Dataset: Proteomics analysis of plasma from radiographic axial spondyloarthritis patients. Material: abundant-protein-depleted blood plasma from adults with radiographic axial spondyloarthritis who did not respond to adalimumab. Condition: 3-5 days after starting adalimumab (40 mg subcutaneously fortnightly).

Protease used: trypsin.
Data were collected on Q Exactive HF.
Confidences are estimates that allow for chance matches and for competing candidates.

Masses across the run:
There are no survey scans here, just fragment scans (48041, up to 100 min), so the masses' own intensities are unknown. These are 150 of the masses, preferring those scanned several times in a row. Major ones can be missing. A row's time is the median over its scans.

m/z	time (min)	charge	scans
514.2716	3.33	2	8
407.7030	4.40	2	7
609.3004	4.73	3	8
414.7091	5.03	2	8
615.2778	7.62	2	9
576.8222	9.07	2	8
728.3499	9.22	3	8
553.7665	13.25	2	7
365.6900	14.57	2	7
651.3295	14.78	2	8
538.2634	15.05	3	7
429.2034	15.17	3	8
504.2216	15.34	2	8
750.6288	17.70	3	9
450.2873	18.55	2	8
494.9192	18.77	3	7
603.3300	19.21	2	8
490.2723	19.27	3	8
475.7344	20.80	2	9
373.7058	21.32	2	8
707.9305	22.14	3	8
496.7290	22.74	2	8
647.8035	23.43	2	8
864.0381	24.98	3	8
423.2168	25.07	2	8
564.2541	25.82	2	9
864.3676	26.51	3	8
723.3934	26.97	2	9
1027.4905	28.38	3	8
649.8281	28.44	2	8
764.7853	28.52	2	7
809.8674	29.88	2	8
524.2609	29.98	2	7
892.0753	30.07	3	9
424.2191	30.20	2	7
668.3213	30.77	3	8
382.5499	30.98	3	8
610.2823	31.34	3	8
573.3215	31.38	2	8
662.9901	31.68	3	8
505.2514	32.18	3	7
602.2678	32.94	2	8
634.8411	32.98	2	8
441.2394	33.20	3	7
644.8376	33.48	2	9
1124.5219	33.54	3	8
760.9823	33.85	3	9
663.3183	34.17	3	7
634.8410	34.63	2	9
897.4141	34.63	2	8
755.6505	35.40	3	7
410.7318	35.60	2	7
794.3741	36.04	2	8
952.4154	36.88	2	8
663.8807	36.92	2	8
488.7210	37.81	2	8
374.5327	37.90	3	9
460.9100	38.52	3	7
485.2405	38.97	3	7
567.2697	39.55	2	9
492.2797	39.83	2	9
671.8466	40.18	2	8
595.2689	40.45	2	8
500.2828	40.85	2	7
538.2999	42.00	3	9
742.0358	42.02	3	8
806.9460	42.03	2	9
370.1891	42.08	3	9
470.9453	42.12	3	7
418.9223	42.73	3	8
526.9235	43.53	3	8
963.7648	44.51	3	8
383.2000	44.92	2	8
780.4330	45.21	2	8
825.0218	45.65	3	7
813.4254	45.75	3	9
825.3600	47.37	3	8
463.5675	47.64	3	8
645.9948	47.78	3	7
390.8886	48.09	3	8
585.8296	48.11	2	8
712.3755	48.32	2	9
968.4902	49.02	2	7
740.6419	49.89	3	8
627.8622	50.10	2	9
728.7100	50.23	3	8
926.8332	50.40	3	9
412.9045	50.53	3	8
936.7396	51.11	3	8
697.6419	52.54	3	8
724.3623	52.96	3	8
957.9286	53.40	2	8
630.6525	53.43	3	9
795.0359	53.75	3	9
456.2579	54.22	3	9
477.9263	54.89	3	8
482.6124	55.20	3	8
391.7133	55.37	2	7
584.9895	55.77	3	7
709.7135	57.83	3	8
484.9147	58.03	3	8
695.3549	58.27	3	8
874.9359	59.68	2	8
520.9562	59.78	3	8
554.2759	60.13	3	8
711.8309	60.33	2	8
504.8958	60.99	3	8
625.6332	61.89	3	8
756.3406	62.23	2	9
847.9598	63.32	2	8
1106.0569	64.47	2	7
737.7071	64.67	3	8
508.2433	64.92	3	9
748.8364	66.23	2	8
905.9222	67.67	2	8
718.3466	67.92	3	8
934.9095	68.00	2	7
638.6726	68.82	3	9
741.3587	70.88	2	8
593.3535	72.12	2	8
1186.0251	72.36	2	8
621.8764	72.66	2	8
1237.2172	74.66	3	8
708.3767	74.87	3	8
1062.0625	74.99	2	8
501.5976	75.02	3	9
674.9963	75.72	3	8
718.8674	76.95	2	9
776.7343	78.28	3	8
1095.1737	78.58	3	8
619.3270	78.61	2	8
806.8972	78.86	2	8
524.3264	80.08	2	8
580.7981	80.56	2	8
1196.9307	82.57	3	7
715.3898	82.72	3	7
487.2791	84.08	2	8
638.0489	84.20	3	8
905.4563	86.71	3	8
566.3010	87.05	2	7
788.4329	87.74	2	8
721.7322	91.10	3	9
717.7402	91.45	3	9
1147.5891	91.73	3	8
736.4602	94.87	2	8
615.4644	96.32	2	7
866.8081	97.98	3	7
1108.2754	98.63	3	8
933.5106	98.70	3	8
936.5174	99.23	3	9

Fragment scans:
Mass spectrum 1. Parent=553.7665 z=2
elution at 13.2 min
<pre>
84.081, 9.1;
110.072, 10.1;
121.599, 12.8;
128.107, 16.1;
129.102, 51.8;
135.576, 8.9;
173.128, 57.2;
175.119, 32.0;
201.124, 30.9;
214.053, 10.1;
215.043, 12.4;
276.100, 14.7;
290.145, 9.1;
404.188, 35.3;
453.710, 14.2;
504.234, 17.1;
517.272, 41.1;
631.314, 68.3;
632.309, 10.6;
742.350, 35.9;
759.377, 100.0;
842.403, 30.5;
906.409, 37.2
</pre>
Top hit: VTM[Oxidation]QNLNDR
Estimated probability: 99%
Source protein: Keratin, type I cytoskeletal 10 (KRT10, P13645) (or a close relative), a common contaminant
Annotated peaks: 173.128 a2, 175.119 y1, 201.124 b2, 276.100 int M[Oxidation]Q, 290.145 y2, 404.188 y3, 453.710 y7^2, 504.234 y8^2, 517.272 y4, 631.314 y5, 742.350 y6-NH3, 759.377 y6, 906.409 y7

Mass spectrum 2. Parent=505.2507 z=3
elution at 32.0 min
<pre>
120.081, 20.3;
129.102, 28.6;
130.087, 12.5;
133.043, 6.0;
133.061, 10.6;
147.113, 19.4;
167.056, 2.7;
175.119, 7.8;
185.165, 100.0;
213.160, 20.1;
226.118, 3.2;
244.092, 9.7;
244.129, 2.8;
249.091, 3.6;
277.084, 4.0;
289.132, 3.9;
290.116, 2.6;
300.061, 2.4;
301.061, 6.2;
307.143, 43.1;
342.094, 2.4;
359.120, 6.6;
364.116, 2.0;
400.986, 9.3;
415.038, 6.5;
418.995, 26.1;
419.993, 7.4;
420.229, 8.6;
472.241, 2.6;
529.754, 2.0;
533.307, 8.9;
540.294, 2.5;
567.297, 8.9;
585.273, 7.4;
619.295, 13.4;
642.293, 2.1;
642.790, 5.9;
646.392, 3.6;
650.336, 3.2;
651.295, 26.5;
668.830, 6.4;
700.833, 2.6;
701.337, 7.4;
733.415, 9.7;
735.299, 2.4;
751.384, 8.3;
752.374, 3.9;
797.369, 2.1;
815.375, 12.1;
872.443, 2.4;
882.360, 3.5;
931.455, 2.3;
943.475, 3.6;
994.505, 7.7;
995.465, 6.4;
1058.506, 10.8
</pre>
Top hit: LVDQDKTM[Oxidation]FIC[Carbamidomethyl]K
Estimated probability: 99%
Source protein: Complement factor I (CFI, P05156)
Annotated peaks: 120.081 immonium F, 129.102 y1-H2O, 130.087 y1-NH3, 133.043 immonium C(cam), 147.113 y1, 185.165 a2, 213.160 b2, 244.092 int DQ, 244.129 int DK, 249.091 int TM[Oxidation], 289.132 y2-H2O, 290.116 y2-NH3, 307.143 y2, 359.120 int DQD, 420.229 y3, 472.241 y7^2, 529.754 y8^2, 567.297 y4, 585.273 y9-NH3^2, 619.295 y10-CH4SO^2, 642.293 y10-H2O^2, 642.790 y10-NH3^2, 650.336 y5-CH4SO, 651.295 y10^2, 668.830 y11-CH4SO^2, 700.833 y11^2, 751.384 y6-CH4SO, 797.369 y6-H2O, 815.375 y6, 943.475 y7, 994.505 y8-CH4SO, 1058.506 y8

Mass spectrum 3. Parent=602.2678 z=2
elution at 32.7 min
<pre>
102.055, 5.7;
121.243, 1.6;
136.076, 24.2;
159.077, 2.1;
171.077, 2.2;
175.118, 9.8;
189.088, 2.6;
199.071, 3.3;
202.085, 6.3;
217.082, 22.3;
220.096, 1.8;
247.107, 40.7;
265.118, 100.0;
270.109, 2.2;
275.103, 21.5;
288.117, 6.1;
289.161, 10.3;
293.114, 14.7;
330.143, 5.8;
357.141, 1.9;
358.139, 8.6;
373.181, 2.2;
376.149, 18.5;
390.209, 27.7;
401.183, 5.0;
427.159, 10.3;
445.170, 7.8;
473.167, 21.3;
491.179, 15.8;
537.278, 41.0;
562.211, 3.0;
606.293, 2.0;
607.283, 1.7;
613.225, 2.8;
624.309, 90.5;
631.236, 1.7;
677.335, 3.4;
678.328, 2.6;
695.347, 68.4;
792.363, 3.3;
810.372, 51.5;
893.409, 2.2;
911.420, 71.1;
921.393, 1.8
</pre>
Top hit: EYTDASFTNR
Estimated probability: 99%
Source protein: Ceruloplasmin (CP, P00450)
Annotated peaks: 102.055 a1, 136.076 immonium Y, 159.077 int AS, 175.118 y1, 189.088 int TD-CO, 199.071 int TD-H2O, 217.082 int TD, 265.118 a2, 270.109 int TDA-H2O, 275.103 b2-H2O, 288.117 int TDA, 289.161 y2, 293.114 b2, 373.181 y3-NH3, 376.149 b3-H2O, 390.209 y3, 491.179 b4-H2O, 537.278 y4, 562.211 b5-H2O, 606.293 y5-H2O, 607.283 y5-NH3, 624.309 y5, 677.335 y6-H2O, 695.347 y6, 792.363 y7-H2O, 810.372 y7, 893.409 y8-H2O, 911.420 y8

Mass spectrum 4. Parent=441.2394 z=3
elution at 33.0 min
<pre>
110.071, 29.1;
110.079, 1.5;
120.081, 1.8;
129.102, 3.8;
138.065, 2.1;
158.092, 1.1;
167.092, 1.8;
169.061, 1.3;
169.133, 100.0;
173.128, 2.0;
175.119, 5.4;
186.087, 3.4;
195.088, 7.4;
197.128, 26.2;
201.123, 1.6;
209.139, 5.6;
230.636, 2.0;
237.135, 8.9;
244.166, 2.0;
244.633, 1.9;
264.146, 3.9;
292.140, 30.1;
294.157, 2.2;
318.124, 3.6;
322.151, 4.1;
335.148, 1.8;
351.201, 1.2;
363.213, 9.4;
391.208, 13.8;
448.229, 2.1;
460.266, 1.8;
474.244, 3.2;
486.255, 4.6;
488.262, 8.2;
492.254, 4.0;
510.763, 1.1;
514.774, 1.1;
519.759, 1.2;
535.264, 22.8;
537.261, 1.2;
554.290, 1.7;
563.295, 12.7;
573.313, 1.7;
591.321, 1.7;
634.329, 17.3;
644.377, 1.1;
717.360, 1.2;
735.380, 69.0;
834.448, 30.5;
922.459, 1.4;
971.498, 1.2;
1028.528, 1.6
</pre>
Top hit: PVPGHVTVSIC[Carbamidomethyl]R
Estimated probability: 99%
Source protein: Alpha-2-macroglobulin (A2M, P01023)
Annotated peaks: 110.071 immonium H, 158.092 y1-NH3, 167.092 int GH-CO, 169.133 a2, 173.128 int VT-CO, 175.119 y1, 195.088 int GH, 197.128 b2, 201.123 int VT, 209.139 int HV-CO, 237.135 int HV, 244.633 b5^2, 292.140 int PGH, 294.157 int GHV, 318.124 y2-NH3, 335.148 y2, 351.201 b4, 391.208 int VPGH, 448.229 y3, 460.266 a5, 486.255 y8^2, 488.262 b5, 492.254 int PGHVT, 514.774 y9^2, 535.264 y4, 554.290 y10-H2O^2, 563.295 y10^2, 591.321 int PGHVTV, 634.329 y5, 717.360 y6-H2O, 735.380 y6, 834.448 y7, 971.498 y8, 1028.528 y9

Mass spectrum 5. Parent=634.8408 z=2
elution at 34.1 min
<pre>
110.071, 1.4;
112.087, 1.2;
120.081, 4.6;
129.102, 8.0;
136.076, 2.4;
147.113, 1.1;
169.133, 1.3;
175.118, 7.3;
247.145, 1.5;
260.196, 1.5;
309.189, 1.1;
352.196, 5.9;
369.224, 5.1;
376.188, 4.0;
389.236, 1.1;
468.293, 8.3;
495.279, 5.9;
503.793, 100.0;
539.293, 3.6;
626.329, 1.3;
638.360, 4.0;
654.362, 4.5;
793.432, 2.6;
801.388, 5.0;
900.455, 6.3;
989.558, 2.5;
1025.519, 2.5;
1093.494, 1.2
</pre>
Top hit: FDPVRGEVPPR
Estimated probability: 99%
Source protein: Hemopexin (HPX, P02790)
Annotated peaks: 112.087 immonium R-NH3, 120.081 immonium F, 175.118 y1, 352.196 y3-NH3, 369.224 y3, 468.293 y4, 495.279 y9-NH3^2, 503.793 y9^2, 539.293 int PVRGE, 626.329 precursor-NH3^2, 638.360 int PVRGEV, 654.362 y6, 793.432 y7-NH3, 801.388 b7, 900.455 b8, 989.558 y9-NH3

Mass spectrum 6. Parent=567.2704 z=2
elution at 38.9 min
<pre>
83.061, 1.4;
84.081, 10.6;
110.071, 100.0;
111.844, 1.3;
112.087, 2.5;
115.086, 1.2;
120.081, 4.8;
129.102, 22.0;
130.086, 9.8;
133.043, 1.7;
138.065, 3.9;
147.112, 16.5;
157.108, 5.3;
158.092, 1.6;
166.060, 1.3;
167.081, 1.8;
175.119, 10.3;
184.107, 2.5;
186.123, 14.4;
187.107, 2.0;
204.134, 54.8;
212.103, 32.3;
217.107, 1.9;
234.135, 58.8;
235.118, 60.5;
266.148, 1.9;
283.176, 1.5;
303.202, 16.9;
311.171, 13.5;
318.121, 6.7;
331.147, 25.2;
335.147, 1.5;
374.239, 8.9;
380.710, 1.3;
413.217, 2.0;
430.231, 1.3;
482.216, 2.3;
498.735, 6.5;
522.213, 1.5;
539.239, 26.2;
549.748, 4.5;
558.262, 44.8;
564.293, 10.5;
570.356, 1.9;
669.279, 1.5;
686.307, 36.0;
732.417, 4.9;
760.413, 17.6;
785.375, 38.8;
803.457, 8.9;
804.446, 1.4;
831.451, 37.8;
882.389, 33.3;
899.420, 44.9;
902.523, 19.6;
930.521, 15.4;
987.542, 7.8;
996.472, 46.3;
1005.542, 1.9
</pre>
Top hit: HPNVFGFC[Carbamidomethyl]R
Estimated probability: 99%
Source protein: Histidine-rich glycoprotein (HRG, P04196)
Annotated peaks: 110.071 immonium H, 112.087 immonium R-NH3, 120.081 immonium F, 133.043 immonium C(cam), 157.108 y1-H2O, 158.092 y1-NH3, 175.119 y1, 184.107 int PN-CO, 212.103 int PN, 217.107 b2-H2O, 235.118 b2, 311.171 int PNV, 318.121 y2-NH3, 331.147 b3-H2O, 335.147 y2, 482.216 y3, 498.735 y8^2, 522.213 y4-NH3, 539.239 y4, 558.262 precursor-H2O^2, 669.279 y5-NH3, 686.307 y5, 785.375 y6, 882.389 y7-NH3, 899.420 y7, 996.472 y8
Further peaks fit a co-eluting peptide: RPYFPVAVGK (2+, m/z 567.33): 147.112 y1, 204.134 y2, 303.202 y3, 374.239 y4, 564.293 b4, 570.356 y6, 760.413 b6, 831.451 b7, 930.521 b8, 987.542 b9

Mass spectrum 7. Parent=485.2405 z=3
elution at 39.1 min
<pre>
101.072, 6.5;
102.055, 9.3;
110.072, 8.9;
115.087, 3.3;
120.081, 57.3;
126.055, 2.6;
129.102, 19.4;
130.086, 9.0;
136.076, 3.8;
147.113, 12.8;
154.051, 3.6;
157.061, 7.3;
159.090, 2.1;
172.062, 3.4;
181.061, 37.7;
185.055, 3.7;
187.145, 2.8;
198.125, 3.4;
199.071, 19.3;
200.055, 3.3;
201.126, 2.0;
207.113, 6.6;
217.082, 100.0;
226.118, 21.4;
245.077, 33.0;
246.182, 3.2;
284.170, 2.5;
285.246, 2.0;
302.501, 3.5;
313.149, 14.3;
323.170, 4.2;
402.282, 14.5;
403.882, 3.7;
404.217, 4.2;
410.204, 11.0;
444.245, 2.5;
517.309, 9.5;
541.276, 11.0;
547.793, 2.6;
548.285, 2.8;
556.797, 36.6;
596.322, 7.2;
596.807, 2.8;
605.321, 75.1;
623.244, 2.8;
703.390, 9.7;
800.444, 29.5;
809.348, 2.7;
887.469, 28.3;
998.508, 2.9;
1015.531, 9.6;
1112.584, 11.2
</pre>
Top hit: DEPPQSPWDRVK
Estimated probability: 99%
Source protein: Apolipoprotein A-I (APOA1, P02647)
Annotated peaks: 101.072 immonium Q, 102.055 immonium E, 129.102 y1-H2O, 130.086 y1-NH3, 147.113 y1, 159.090 immonium W, 198.125 int PQ-CO, 217.082 a2, 226.118 int PQ, 245.077 b2, 246.182 y2, 313.149 int PQS, 323.170 int PPQ, 402.282 y3, 403.882 y10^3, 404.217 y10^3 isotope, 410.204 int PPQS, 444.245 y7^2, 517.309 y4, 547.793 y9-H2O^2, 548.285 y9-NH3^2, 556.797 y9^2, 596.322 y10-H2O^2, 596.807 y10-NH3^2, 605.321 y10^2, 703.390 y5, 800.444 y6, 887.469 y7, 998.508 y8-NH3, 1015.531 y8, 1112.584 y9

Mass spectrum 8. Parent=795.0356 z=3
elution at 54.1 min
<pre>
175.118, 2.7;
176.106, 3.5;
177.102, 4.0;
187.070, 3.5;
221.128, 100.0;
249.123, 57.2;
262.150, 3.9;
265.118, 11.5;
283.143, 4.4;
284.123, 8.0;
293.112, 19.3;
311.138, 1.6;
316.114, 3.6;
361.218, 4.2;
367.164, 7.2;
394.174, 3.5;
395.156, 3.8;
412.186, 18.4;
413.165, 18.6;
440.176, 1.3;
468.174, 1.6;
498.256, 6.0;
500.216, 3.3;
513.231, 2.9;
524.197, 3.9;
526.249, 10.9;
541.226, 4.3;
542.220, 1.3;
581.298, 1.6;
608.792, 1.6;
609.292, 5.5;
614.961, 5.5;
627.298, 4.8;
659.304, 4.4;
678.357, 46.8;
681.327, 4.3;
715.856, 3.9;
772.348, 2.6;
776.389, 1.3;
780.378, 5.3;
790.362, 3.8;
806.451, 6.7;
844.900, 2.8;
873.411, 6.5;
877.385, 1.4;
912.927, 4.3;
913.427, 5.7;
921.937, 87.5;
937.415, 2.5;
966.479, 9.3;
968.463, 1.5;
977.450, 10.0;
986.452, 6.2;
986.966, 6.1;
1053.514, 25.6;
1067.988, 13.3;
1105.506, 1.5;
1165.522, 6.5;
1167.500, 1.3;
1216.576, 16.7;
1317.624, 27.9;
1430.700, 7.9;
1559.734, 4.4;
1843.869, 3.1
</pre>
Top hit: TFYEPGEEITYSC[Carbamidomethyl]KPGYVSR
Estimated probability: 99%
Source protein: Beta-2-glycoprotein 1 (APOH, P02749)
Annotated peaks: 175.118 y1, 187.070 int GE, 221.128 a2, 249.123 b2, 262.150 y2, 265.118 int TY, 283.143 int FY-CO, 284.123 int EPG, 293.112 int YE, 311.138 int FY, 316.114 int GEE, 361.218 y3, 394.174 b3-H2O, 412.186 b3, 413.165 int EPGE, 513.231 a4, 526.249 int PGEEI, 541.226 b4, 581.298 y5, 608.792 y10^2, 627.298 int PGEEIT, 678.357 y6, 715.856 y12^2, 780.378 y13^2, 806.451 y7, 844.900 y14^2, 873.411 y15^2, 912.927 y16-H2O^2, 913.427 y16-NH3^2, 921.937 y16^2, 966.479 y8, 977.450 y17-H2O^2, 986.452 y17^2, 1053.514 y9, 1067.988 y18^2, 1216.576 y10, 1317.624 y11, 1430.700 y12, 1559.734 y13

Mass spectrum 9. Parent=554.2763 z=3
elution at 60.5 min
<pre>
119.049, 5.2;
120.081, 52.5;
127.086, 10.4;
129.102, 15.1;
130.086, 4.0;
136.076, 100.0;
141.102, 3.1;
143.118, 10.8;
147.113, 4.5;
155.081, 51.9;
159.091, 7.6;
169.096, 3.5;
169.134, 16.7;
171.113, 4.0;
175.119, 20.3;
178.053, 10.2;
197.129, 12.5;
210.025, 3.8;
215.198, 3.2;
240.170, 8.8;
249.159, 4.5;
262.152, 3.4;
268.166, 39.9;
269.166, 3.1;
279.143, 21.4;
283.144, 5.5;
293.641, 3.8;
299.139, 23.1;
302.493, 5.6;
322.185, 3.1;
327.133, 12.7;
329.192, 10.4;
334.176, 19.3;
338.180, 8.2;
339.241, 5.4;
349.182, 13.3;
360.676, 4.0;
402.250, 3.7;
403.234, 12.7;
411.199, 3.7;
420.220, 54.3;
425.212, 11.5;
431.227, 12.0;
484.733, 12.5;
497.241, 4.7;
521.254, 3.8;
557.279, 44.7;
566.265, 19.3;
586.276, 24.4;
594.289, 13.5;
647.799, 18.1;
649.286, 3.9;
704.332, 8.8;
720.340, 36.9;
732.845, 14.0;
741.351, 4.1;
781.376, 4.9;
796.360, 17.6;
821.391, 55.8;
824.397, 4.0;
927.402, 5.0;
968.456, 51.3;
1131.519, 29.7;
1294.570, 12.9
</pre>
Top hit: VPGLYYFTYHASSR
Estimated probability: 99%
Source protein: Complement C1q subcomponent subunit B (C1QB, P02746)
Annotated peaks: 120.081 immonium F, 127.086 int PG-CO, 136.076 immonium Y, 143.118 int GL-CO, 155.081 int PG, 169.134 a2, 171.113 int GL, 175.119 y1, 197.129 b2, 262.152 y2, 268.166 int PGL, 279.143 y5^2, 299.139 int YY-CO, 327.133 int YY, 334.176 int GLY, 349.182 y3, 360.676 y6^2, 411.199 y7^2, 420.220 y4, 431.227 int PGLY, 484.733 y8^2, 497.241 int GLYY, 521.254 y13^3, 557.279 y5, 566.265 y9^2, 594.289 int PGLYY, 647.799 y10^2, 704.332 y11^2, 720.340 y6, 732.845 y12^2, 781.376 y13^2, 821.391 y7, 968.456 y8, 1131.519 y9

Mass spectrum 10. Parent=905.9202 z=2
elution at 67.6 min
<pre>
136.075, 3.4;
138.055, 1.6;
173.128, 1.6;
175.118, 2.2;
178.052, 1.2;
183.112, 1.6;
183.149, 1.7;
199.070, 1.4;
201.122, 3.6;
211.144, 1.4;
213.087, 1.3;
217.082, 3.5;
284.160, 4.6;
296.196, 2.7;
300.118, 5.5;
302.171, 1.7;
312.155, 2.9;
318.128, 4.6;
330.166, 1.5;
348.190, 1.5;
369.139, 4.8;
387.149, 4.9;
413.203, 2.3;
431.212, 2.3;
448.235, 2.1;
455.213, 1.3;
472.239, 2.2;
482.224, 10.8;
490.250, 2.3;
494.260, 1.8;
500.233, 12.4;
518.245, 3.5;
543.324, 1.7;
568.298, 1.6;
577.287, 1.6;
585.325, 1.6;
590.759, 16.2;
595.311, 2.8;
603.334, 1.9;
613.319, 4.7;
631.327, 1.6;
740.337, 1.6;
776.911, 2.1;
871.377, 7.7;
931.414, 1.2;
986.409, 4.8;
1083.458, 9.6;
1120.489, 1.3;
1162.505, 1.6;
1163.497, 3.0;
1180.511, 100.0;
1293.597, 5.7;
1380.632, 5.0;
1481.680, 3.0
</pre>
Top hit: ISETSLPPDMYEC[Carbamidomethyl]LR
Estimated probability: 99%
Source protein: Lumican (LUM, P51884)
Annotated peaks: 136.075 immonium Y, 173.128 a2, 175.118 y1, 183.112 b2-H2O, 183.149 int LP-CO, 199.070 int SE-H2O, 201.122 b2, 211.144 int LP, 213.087 int PD, 217.082 int SE, 300.118 int SET-H2O, 302.171 a3, 312.155 b3-H2O, 318.128 int SET, 330.166 b3, 413.203 b4-H2O, 431.212 b4, 448.235 y3, 490.250 a5, 500.233 b5-H2O, 518.245 b5, 590.759 y9^2, 603.334 a6, 613.319 b6-H2O, 631.327 b6, 740.337 y5, 871.377 y6, 986.409 y7, 1083.458 y8, 1162.505 y9-H2O, 1163.497 y9-NH3, 1180.511 y9, 1293.597 y10, 1380.632 y11, 1481.680 y12

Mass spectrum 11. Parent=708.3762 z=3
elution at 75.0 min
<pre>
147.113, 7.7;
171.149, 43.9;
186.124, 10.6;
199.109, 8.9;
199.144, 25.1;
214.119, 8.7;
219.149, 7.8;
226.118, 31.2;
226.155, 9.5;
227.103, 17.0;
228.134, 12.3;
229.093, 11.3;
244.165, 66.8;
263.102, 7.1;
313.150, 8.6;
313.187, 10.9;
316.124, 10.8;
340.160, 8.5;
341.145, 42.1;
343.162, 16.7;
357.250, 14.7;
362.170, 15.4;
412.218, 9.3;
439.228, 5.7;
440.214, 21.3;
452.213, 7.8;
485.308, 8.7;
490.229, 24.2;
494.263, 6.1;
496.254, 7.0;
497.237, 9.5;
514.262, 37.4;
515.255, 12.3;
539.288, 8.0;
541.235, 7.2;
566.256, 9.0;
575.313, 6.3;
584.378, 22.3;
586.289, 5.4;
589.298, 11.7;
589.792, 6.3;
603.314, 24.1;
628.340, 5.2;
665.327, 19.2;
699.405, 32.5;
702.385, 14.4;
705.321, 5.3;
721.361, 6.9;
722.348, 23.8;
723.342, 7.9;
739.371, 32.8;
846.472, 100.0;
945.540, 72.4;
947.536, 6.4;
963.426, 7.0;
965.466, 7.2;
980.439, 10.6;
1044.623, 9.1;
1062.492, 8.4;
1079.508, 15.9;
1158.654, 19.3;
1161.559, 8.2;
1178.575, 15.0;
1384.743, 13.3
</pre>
Top hit: VVNNSPQPQ[Deamidated]NVVFDVQIPK
Estimated probability: 95%
Source protein: Inter-alpha-trypsin inhibitor heavy chain H2 (ITIH2, P19823)
Annotated peaks: 147.113 y1, 171.149 a2, 186.124 int VN-CO, 199.109 int PQ[Deamidated]-CO, 199.144 b2, 214.119 int VN, 226.118 int PQ, 226.155 y2-H2O, 227.103 int PQ[Deamidated], 228.134 int VQ, 229.093 int NN, 244.165 y2, 263.102 int FD, 313.150 int SPQ, 313.187 b3, 316.124 int NNS, 341.145 int PQ[Deamidated]N, 343.162 int Q[Deamidated]NV, 357.250 y3, 362.170 int VFD, 440.214 int PQ[Deamidated]NV, 452.213 int PQPQ[Deamidated], 485.308 y4, 490.229 int FDVQ, 496.254 b5-H2O, 497.237 b5-NH3, 514.262 b5, 566.256 int PQPQ[Deamidated]N, 584.378 y5, 665.327 int PQPQ[Deamidated]NV, 699.405 y6, 721.361 b7-H2O, 722.348 b7-NH3, 739.371 b7, 846.472 y7, 945.540 y8, 965.466 b9, 1044.623 y9, 1062.492 b10-NH3, 1079.508 b10, 1158.654 y10, 1161.559 b11-NH3, 1178.575 b11, 1384.743 y12

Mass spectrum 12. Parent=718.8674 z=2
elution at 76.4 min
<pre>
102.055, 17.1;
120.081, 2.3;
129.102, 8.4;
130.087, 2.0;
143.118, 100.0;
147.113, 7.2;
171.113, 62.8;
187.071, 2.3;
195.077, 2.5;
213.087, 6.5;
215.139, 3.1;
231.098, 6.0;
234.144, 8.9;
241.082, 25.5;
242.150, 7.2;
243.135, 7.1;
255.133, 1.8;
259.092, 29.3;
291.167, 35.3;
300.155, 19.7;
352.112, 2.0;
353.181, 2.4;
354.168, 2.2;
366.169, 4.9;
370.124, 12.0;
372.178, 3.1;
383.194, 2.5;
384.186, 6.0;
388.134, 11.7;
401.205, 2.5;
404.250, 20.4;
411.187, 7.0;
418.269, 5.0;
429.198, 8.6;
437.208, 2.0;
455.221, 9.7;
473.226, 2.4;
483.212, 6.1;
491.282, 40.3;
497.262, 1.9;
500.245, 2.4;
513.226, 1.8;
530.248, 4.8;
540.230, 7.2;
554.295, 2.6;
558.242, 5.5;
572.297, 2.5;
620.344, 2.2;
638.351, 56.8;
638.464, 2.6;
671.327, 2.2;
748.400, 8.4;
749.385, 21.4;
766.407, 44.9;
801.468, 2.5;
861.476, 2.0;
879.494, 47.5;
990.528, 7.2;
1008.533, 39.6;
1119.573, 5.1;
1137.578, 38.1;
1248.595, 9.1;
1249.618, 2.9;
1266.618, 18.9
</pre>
Top hit: GLEEELQFSLGSK
Estimated probability: 99%
Source protein: Complement C4-A (C4A, P0C0L4) (or a close relative)
Annotated peaks: 102.055 immonium E, 120.081 immonium F, 129.102 y1-H2O, 130.087 y1-NH3, 143.118 a2, 147.113 y1, 171.113 b2, 215.139 int LE-CO, 231.098 int EE-CO, 234.144 y2, 241.082 int EE-H2O, 242.150 int LQ, 243.135 int LE, 259.092 int EE, 291.167 y3, 300.155 b3, 354.168 int LEE-H2O, 370.124 int EEE-H2O, 372.178 int LEE, 388.134 int EEE, 401.205 a4, 404.250 y4, 411.187 b4-H2O, 429.198 b4, 491.282 y5, 530.248 a5, 540.230 b5-H2O, 558.242 b5, 620.344 y6-H2O, 638.351 y6, 671.327 b6, 748.400 y7-H2O, 749.385 y7-NH3, 766.407 y7, 861.476 y8-H2O, 879.494 y8, 990.528 y9-H2O, 1008.533 y9, 1119.573 y10-H2O, 1137.578 y10, 1266.618 y11

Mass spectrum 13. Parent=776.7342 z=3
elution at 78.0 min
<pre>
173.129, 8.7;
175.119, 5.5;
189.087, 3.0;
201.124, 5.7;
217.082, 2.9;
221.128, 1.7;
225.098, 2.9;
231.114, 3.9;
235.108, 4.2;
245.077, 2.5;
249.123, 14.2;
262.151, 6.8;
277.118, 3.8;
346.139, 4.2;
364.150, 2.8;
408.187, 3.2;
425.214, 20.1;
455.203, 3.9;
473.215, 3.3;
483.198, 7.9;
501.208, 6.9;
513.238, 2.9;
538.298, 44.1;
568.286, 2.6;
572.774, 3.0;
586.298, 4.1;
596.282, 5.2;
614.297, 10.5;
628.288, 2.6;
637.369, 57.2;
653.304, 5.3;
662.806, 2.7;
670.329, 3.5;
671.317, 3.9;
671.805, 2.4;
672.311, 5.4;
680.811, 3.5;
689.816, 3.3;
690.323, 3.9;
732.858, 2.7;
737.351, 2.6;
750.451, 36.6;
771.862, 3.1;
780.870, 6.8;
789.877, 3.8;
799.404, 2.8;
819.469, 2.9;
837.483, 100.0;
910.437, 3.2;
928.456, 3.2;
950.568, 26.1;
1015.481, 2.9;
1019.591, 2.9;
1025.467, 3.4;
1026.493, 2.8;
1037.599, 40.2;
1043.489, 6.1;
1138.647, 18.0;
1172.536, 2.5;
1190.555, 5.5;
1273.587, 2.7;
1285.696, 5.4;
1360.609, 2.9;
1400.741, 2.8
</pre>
Top hit: EFSHLGKEDFTSLSLVLYSR
Estimated probability: 99%
Source protein: Vitamin D-binding protein (GC, P02774)
Annotated peaks: 173.129 int SL-CO, 175.119 y1, 189.087 int TS, 201.124 int SL, 217.082 int ED-CO, 225.098 int SH, 235.108 int FS, 245.077 int ED, 249.123 a2, 262.151 y2, 277.118 b2, 346.139 b3-H2O, 364.150 b3, 408.187 y3-NH3, 425.214 y3, 473.215 a4, 483.198 b4-H2O, 501.208 b4, 513.238 b9-H2O^2, 538.298 y4, 586.298 a5, 596.282 b5-H2O, 614.297 b5, 637.369 y5, 653.304 b6-H2O, 671.317 b6, 680.811 b12-H2O^2, 689.816 b12^2, 690.323 b12^2 isotope, 737.351 b13-H2O^2, 750.451 y6, 780.870 b14-H2O^2, 789.877 b14^2, 799.404 b7, 819.469 y7-H2O, 837.483 y7, 910.437 b8-H2O, 928.456 b8, 950.568 y8, 1015.481 a9, 1019.591 y9-H2O, 1025.467 b9-H2O, 1037.599 y9, 1043.489 b9, 1138.647 y10, 1172.536 b10-H2O, 1190.555 b10, 1273.587 b11-H2O, 1360.609 b12-H2O, 1400.741 y12

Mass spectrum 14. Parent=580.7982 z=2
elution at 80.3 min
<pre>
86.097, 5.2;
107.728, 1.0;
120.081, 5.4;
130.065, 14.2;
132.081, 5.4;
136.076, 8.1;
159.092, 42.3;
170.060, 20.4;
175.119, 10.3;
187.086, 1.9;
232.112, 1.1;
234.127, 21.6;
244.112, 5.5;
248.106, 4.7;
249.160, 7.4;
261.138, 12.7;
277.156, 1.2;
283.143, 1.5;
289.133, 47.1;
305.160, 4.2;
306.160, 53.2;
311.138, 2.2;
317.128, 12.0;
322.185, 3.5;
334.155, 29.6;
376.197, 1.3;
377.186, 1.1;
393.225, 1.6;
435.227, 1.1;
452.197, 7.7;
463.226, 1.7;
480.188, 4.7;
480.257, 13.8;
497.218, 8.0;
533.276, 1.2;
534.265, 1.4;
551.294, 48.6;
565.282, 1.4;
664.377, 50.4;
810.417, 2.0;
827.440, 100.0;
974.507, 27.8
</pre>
Top hit: WFYIASAFR
Estimated probability: 99%
Source protein: Alpha-1-acid glycoprotein 1 (ORM1, P02763) (or a close relative)
Annotated peaks: 86.097 immonium L/I, 120.081 immonium F, 136.076 immonium Y, 159.092 immonium W, 175.119 y1, 249.160 int YI-CO, 277.156 int YI, 283.143 int FY-CO, 305.160 y2-NH3, 306.160 a2, 311.138 int FY, 322.185 y2, 334.155 b2, 376.197 y3-NH3, 393.225 y3, 435.227 int YIAS, 463.226 y4-NH3, 480.257 y4, 497.218 b3, 534.265 y5-NH3, 551.294 y5, 664.377 y6, 810.417 y7-NH3, 827.440 y7, 974.507 y8

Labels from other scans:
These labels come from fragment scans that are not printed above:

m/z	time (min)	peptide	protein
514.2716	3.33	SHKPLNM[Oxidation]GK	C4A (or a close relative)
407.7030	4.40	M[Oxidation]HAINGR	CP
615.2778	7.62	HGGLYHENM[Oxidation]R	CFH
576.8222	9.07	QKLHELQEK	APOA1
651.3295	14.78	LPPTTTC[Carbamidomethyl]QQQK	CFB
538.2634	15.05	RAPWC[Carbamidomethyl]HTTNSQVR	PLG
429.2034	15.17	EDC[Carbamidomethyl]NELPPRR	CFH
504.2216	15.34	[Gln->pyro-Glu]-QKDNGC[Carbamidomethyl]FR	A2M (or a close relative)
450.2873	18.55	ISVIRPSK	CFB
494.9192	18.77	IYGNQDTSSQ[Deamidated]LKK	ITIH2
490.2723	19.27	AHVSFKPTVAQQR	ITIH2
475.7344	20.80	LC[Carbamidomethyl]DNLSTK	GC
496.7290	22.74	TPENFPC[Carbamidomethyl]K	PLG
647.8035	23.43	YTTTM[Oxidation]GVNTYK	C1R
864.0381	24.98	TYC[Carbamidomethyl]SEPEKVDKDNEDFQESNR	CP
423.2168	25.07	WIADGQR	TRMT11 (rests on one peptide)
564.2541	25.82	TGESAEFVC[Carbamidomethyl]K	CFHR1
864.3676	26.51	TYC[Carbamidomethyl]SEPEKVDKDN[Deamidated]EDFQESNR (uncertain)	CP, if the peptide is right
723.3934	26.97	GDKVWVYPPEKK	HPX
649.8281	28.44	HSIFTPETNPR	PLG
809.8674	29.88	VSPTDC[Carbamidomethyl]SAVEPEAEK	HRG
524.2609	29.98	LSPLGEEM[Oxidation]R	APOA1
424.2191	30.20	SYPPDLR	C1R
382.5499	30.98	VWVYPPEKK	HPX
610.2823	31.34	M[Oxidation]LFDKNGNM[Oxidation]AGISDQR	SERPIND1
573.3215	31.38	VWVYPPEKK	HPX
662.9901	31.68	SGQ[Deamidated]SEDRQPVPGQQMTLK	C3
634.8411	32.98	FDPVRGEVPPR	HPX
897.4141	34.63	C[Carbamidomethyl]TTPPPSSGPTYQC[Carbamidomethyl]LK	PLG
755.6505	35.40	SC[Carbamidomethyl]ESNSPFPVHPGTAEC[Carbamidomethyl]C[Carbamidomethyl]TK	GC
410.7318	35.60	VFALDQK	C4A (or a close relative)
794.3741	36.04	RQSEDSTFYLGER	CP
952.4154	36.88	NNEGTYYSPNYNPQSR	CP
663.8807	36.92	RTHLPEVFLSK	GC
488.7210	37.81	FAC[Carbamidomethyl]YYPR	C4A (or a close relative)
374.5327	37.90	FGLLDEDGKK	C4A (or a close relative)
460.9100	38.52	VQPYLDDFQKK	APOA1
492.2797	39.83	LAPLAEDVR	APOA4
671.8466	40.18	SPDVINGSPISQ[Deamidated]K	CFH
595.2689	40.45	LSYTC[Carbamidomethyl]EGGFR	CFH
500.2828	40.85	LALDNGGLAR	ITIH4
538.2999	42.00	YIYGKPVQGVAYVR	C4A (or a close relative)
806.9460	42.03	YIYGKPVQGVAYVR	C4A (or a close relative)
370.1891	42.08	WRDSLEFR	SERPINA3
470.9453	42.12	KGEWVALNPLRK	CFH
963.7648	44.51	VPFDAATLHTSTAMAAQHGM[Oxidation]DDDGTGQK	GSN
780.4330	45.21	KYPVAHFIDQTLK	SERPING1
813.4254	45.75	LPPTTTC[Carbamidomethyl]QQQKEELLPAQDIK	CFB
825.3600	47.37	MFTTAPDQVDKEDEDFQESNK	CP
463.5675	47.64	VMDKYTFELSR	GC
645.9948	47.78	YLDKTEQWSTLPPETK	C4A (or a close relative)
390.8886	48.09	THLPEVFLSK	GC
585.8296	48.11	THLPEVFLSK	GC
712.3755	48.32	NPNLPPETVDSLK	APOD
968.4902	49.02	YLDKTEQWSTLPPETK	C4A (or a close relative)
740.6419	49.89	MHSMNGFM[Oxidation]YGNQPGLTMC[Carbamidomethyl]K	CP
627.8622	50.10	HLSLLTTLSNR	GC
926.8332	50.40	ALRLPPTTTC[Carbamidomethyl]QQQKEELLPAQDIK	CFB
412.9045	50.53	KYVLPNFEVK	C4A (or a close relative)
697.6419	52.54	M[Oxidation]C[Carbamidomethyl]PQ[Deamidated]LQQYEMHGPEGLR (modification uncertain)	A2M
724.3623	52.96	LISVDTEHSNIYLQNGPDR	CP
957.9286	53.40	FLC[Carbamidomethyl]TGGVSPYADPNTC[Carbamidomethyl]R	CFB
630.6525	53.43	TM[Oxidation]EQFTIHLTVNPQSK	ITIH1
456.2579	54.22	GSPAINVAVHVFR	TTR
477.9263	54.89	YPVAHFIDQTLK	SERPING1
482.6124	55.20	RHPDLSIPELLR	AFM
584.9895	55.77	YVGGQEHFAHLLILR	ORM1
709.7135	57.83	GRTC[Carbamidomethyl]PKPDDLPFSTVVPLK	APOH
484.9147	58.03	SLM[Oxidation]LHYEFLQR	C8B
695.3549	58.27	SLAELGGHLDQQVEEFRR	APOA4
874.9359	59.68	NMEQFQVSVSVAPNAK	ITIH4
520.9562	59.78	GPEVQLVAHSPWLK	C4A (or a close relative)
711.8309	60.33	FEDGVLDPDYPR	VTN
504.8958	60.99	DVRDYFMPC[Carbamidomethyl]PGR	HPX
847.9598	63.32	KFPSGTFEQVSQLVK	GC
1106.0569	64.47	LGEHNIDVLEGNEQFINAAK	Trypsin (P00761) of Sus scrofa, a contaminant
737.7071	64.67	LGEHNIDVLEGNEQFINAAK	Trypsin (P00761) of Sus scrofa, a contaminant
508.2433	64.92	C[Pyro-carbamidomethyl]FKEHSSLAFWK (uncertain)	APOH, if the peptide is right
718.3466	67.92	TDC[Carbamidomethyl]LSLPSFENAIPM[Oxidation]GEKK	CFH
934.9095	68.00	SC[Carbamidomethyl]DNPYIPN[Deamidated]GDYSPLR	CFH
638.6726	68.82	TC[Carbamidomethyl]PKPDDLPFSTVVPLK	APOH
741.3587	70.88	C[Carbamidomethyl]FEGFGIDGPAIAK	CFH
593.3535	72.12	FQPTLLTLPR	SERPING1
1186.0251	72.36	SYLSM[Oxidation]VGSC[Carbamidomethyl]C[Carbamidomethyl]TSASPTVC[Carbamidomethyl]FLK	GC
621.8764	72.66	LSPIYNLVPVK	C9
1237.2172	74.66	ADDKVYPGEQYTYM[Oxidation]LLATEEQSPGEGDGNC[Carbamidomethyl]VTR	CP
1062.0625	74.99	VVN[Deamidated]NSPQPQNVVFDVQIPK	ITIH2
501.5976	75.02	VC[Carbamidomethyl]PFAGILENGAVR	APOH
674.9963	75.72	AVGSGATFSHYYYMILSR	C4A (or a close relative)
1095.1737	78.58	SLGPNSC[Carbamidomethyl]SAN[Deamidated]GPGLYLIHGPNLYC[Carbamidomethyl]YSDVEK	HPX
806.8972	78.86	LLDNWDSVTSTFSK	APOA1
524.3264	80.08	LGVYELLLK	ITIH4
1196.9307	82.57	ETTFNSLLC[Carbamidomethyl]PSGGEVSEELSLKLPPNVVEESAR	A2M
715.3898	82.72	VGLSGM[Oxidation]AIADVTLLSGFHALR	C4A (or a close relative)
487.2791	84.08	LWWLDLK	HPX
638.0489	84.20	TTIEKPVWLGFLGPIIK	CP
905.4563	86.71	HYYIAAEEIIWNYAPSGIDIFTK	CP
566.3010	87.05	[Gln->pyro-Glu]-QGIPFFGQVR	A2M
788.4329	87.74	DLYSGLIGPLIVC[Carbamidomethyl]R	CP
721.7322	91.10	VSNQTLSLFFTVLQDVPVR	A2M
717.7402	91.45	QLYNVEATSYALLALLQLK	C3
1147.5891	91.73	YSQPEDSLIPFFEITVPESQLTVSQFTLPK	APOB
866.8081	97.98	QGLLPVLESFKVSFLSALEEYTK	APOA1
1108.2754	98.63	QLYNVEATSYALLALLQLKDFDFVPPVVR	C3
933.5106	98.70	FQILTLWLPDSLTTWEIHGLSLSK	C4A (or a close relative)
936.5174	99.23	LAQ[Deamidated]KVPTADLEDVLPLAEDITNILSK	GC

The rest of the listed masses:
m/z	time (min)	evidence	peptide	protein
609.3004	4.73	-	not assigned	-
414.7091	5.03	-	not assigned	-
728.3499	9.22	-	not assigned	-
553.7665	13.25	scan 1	VTM[Oxidation]QNLNDR	KRT10 (or a close relative), a contaminant
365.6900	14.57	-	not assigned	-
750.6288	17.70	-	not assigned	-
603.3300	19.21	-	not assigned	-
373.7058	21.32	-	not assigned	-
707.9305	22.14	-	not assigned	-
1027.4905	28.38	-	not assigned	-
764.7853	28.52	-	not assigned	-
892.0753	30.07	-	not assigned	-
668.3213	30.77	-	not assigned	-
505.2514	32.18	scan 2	LVDQDKTM[Oxidation]FIC[Carbamidomethyl]K	CFI
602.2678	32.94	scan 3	EYTDASFTNR	CP
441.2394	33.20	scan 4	PVPGHVTVSIC[Carbamidomethyl]R	A2M
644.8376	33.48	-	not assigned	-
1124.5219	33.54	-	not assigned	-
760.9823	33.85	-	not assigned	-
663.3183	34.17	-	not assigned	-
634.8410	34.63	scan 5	FDPVRGEVPPR	HPX
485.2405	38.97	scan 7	DEPPQSPWDRVK	APOA1
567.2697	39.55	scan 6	HPNVFGFC[Carbamidomethyl]R	HRG
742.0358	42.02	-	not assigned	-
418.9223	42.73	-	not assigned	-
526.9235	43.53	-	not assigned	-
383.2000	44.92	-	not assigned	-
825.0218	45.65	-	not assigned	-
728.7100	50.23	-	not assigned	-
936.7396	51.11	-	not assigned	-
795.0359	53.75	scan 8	TFYEPGEEITYSC[Carbamidomethyl]KPGYVSR	APOH
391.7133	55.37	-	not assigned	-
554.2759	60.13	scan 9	VPGLYYFTYHASSR	C1QB
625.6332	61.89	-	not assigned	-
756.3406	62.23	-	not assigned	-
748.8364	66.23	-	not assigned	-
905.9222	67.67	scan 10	ISETSLPPDMYEC[Carbamidomethyl]LR	LUM
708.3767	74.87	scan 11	VVNNSPQPQ[Deamidated]NVVFDVQIPK	ITIH2
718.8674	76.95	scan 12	GLEEELQFSLGSK	C4A (or a close relative)
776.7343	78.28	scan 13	EFSHLGKEDFTSLSLVLYSR	GC
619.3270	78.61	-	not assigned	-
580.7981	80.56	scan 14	WFYIASAFR	ORM1 (or a close relative)
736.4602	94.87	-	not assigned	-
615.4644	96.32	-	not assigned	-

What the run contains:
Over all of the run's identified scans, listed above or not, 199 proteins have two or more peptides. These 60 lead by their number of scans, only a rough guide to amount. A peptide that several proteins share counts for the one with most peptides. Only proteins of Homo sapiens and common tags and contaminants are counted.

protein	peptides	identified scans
Complement C3 (C3, P01024)	249	1237
Alpha-2-macroglobulin (A2M, P01023)	192	952
Complement C4-A (C4A, P0C0L4)	121	888
Apolipoprotein B-100 (APOB, P04114)	277	822
Complement factor H (CFH, P08603)	96	741
Ceruloplasmin (CP, P00450)	107	676
Vitamin D-binding protein (GC, P02774)	72	664
Hemopexin (HPX, P02790)	55	661
Plasminogen (PLG, P00747)	76	460
Inter-alpha-trypsin inhibitor heavy chain H2 (ITIH2, P19823)	55	416
Inter-alpha-trypsin inhibitor heavy chain H4 (ITIH4, Q14624)	63	373
Complement factor B (CFB, P00751)	68	361
Inter-alpha-trypsin inhibitor heavy chain H1 (ITIH1, P19827)	48	333
Apolipoprotein A-I (APOA1, P02647)	45	303
Plasma protease C1 inhibitor (SERPING1, P05155)	32	303
Complement C5 (C5, P01031)	84	296
Beta-2-glycoprotein 1 (APOH, P02749)	37	289
Antithrombin-III (SERPINC1, P01008)	37	248
Alpha-1-antichymotrypsin (SERPINA3, P01011)	35	228
Gelsolin (GSN, P06396)	42	195
Histidine-rich glycoprotein (HRG, P04196)	36	195
Afamin (AFM, P43652)	49	193
Vitronectin (VTN, P04004)	24	179
Prothrombin (F2, P00734)	34	169
Apolipoprotein A-IV (APOA4, P06727)	46	155
Alpha-1B-glycoprotein (A1BG, P04217)	31	151
Complement C1r subcomponent (C1R, P00736)	41	149
Complement C1s subcomponent (C1S, P09871)	40	141
Kininogen-1 (KNG1, P01042)	36	138
Complement component C9 (C9, P02748)	38	131
Complement component C6 (C6, P13671)	42	129
Heparin cofactor 2 (SERPIND1, P05546)	29	125
Complement component C8 beta chain (C8B, P07358)	34	122
Keratin, type II cytoskeletal 1 (KRT1, P04264), a common contaminant	40	119
Plasma kallikrein (KLKB1, P03952)	39	115
Fibronectin (FN1, P02751)	61	111
Complement component C7 (C7, P10643)	39	111
Apolipoprotein E (APOE, P02649)	27	110
C4b-binding protein alpha chain (C4BPA, P04003)	27	107
Alpha-2-antiplasmin (SERPINF2, P08697)	22	105
Transthyretin (TTR, P02766)	19	103
Retinol-binding protein 4 (RBP4, P02753)	18	103
Zinc-alpha-2-glycoprotein (AZGP1, P25311)	26	101
Complement factor I (CFI, P05156)	31	95
Complement component C8 alpha chain (C8A, P07357)	29	91
Clusterin (CLU, P10909)	25	90
Protein AMBP (AMBP, P02760)	19	89
Inter-alpha-trypsin inhibitor heavy chain H3 (ITIH3, Q06033)	28	86
Thrombospondin-1 (THBS1, P07996)	44	85
Trypsin (P00761, Sus scrofa), a common contaminant	7	85
Keratin, type I cytoskeletal 10 (KRT10, P13645), a common contaminant	25	76
Coagulation factor XIII B chain (F13B, P05160)	31	75
Serotransferrin (TF, P02787)	38	74
Alpha-2-HS-glycoprotein (AHSG, P02765)	14	68
Coagulation factor XII (F12, P00748)	18	64
N-acetylmuramoyl-L-alanine amidase (PGLYRP2, Q96PD5)	24	63
Immunoglobulin heavy constant mu (IGHM, P01871)	17	63
Lumican (LUM, P51884)	15	62
Keratin, type II cytoskeletal 2 epidermal (KRT2, P35908), a common contaminant	33	59
Complement C2 (C2, P06681)	29	57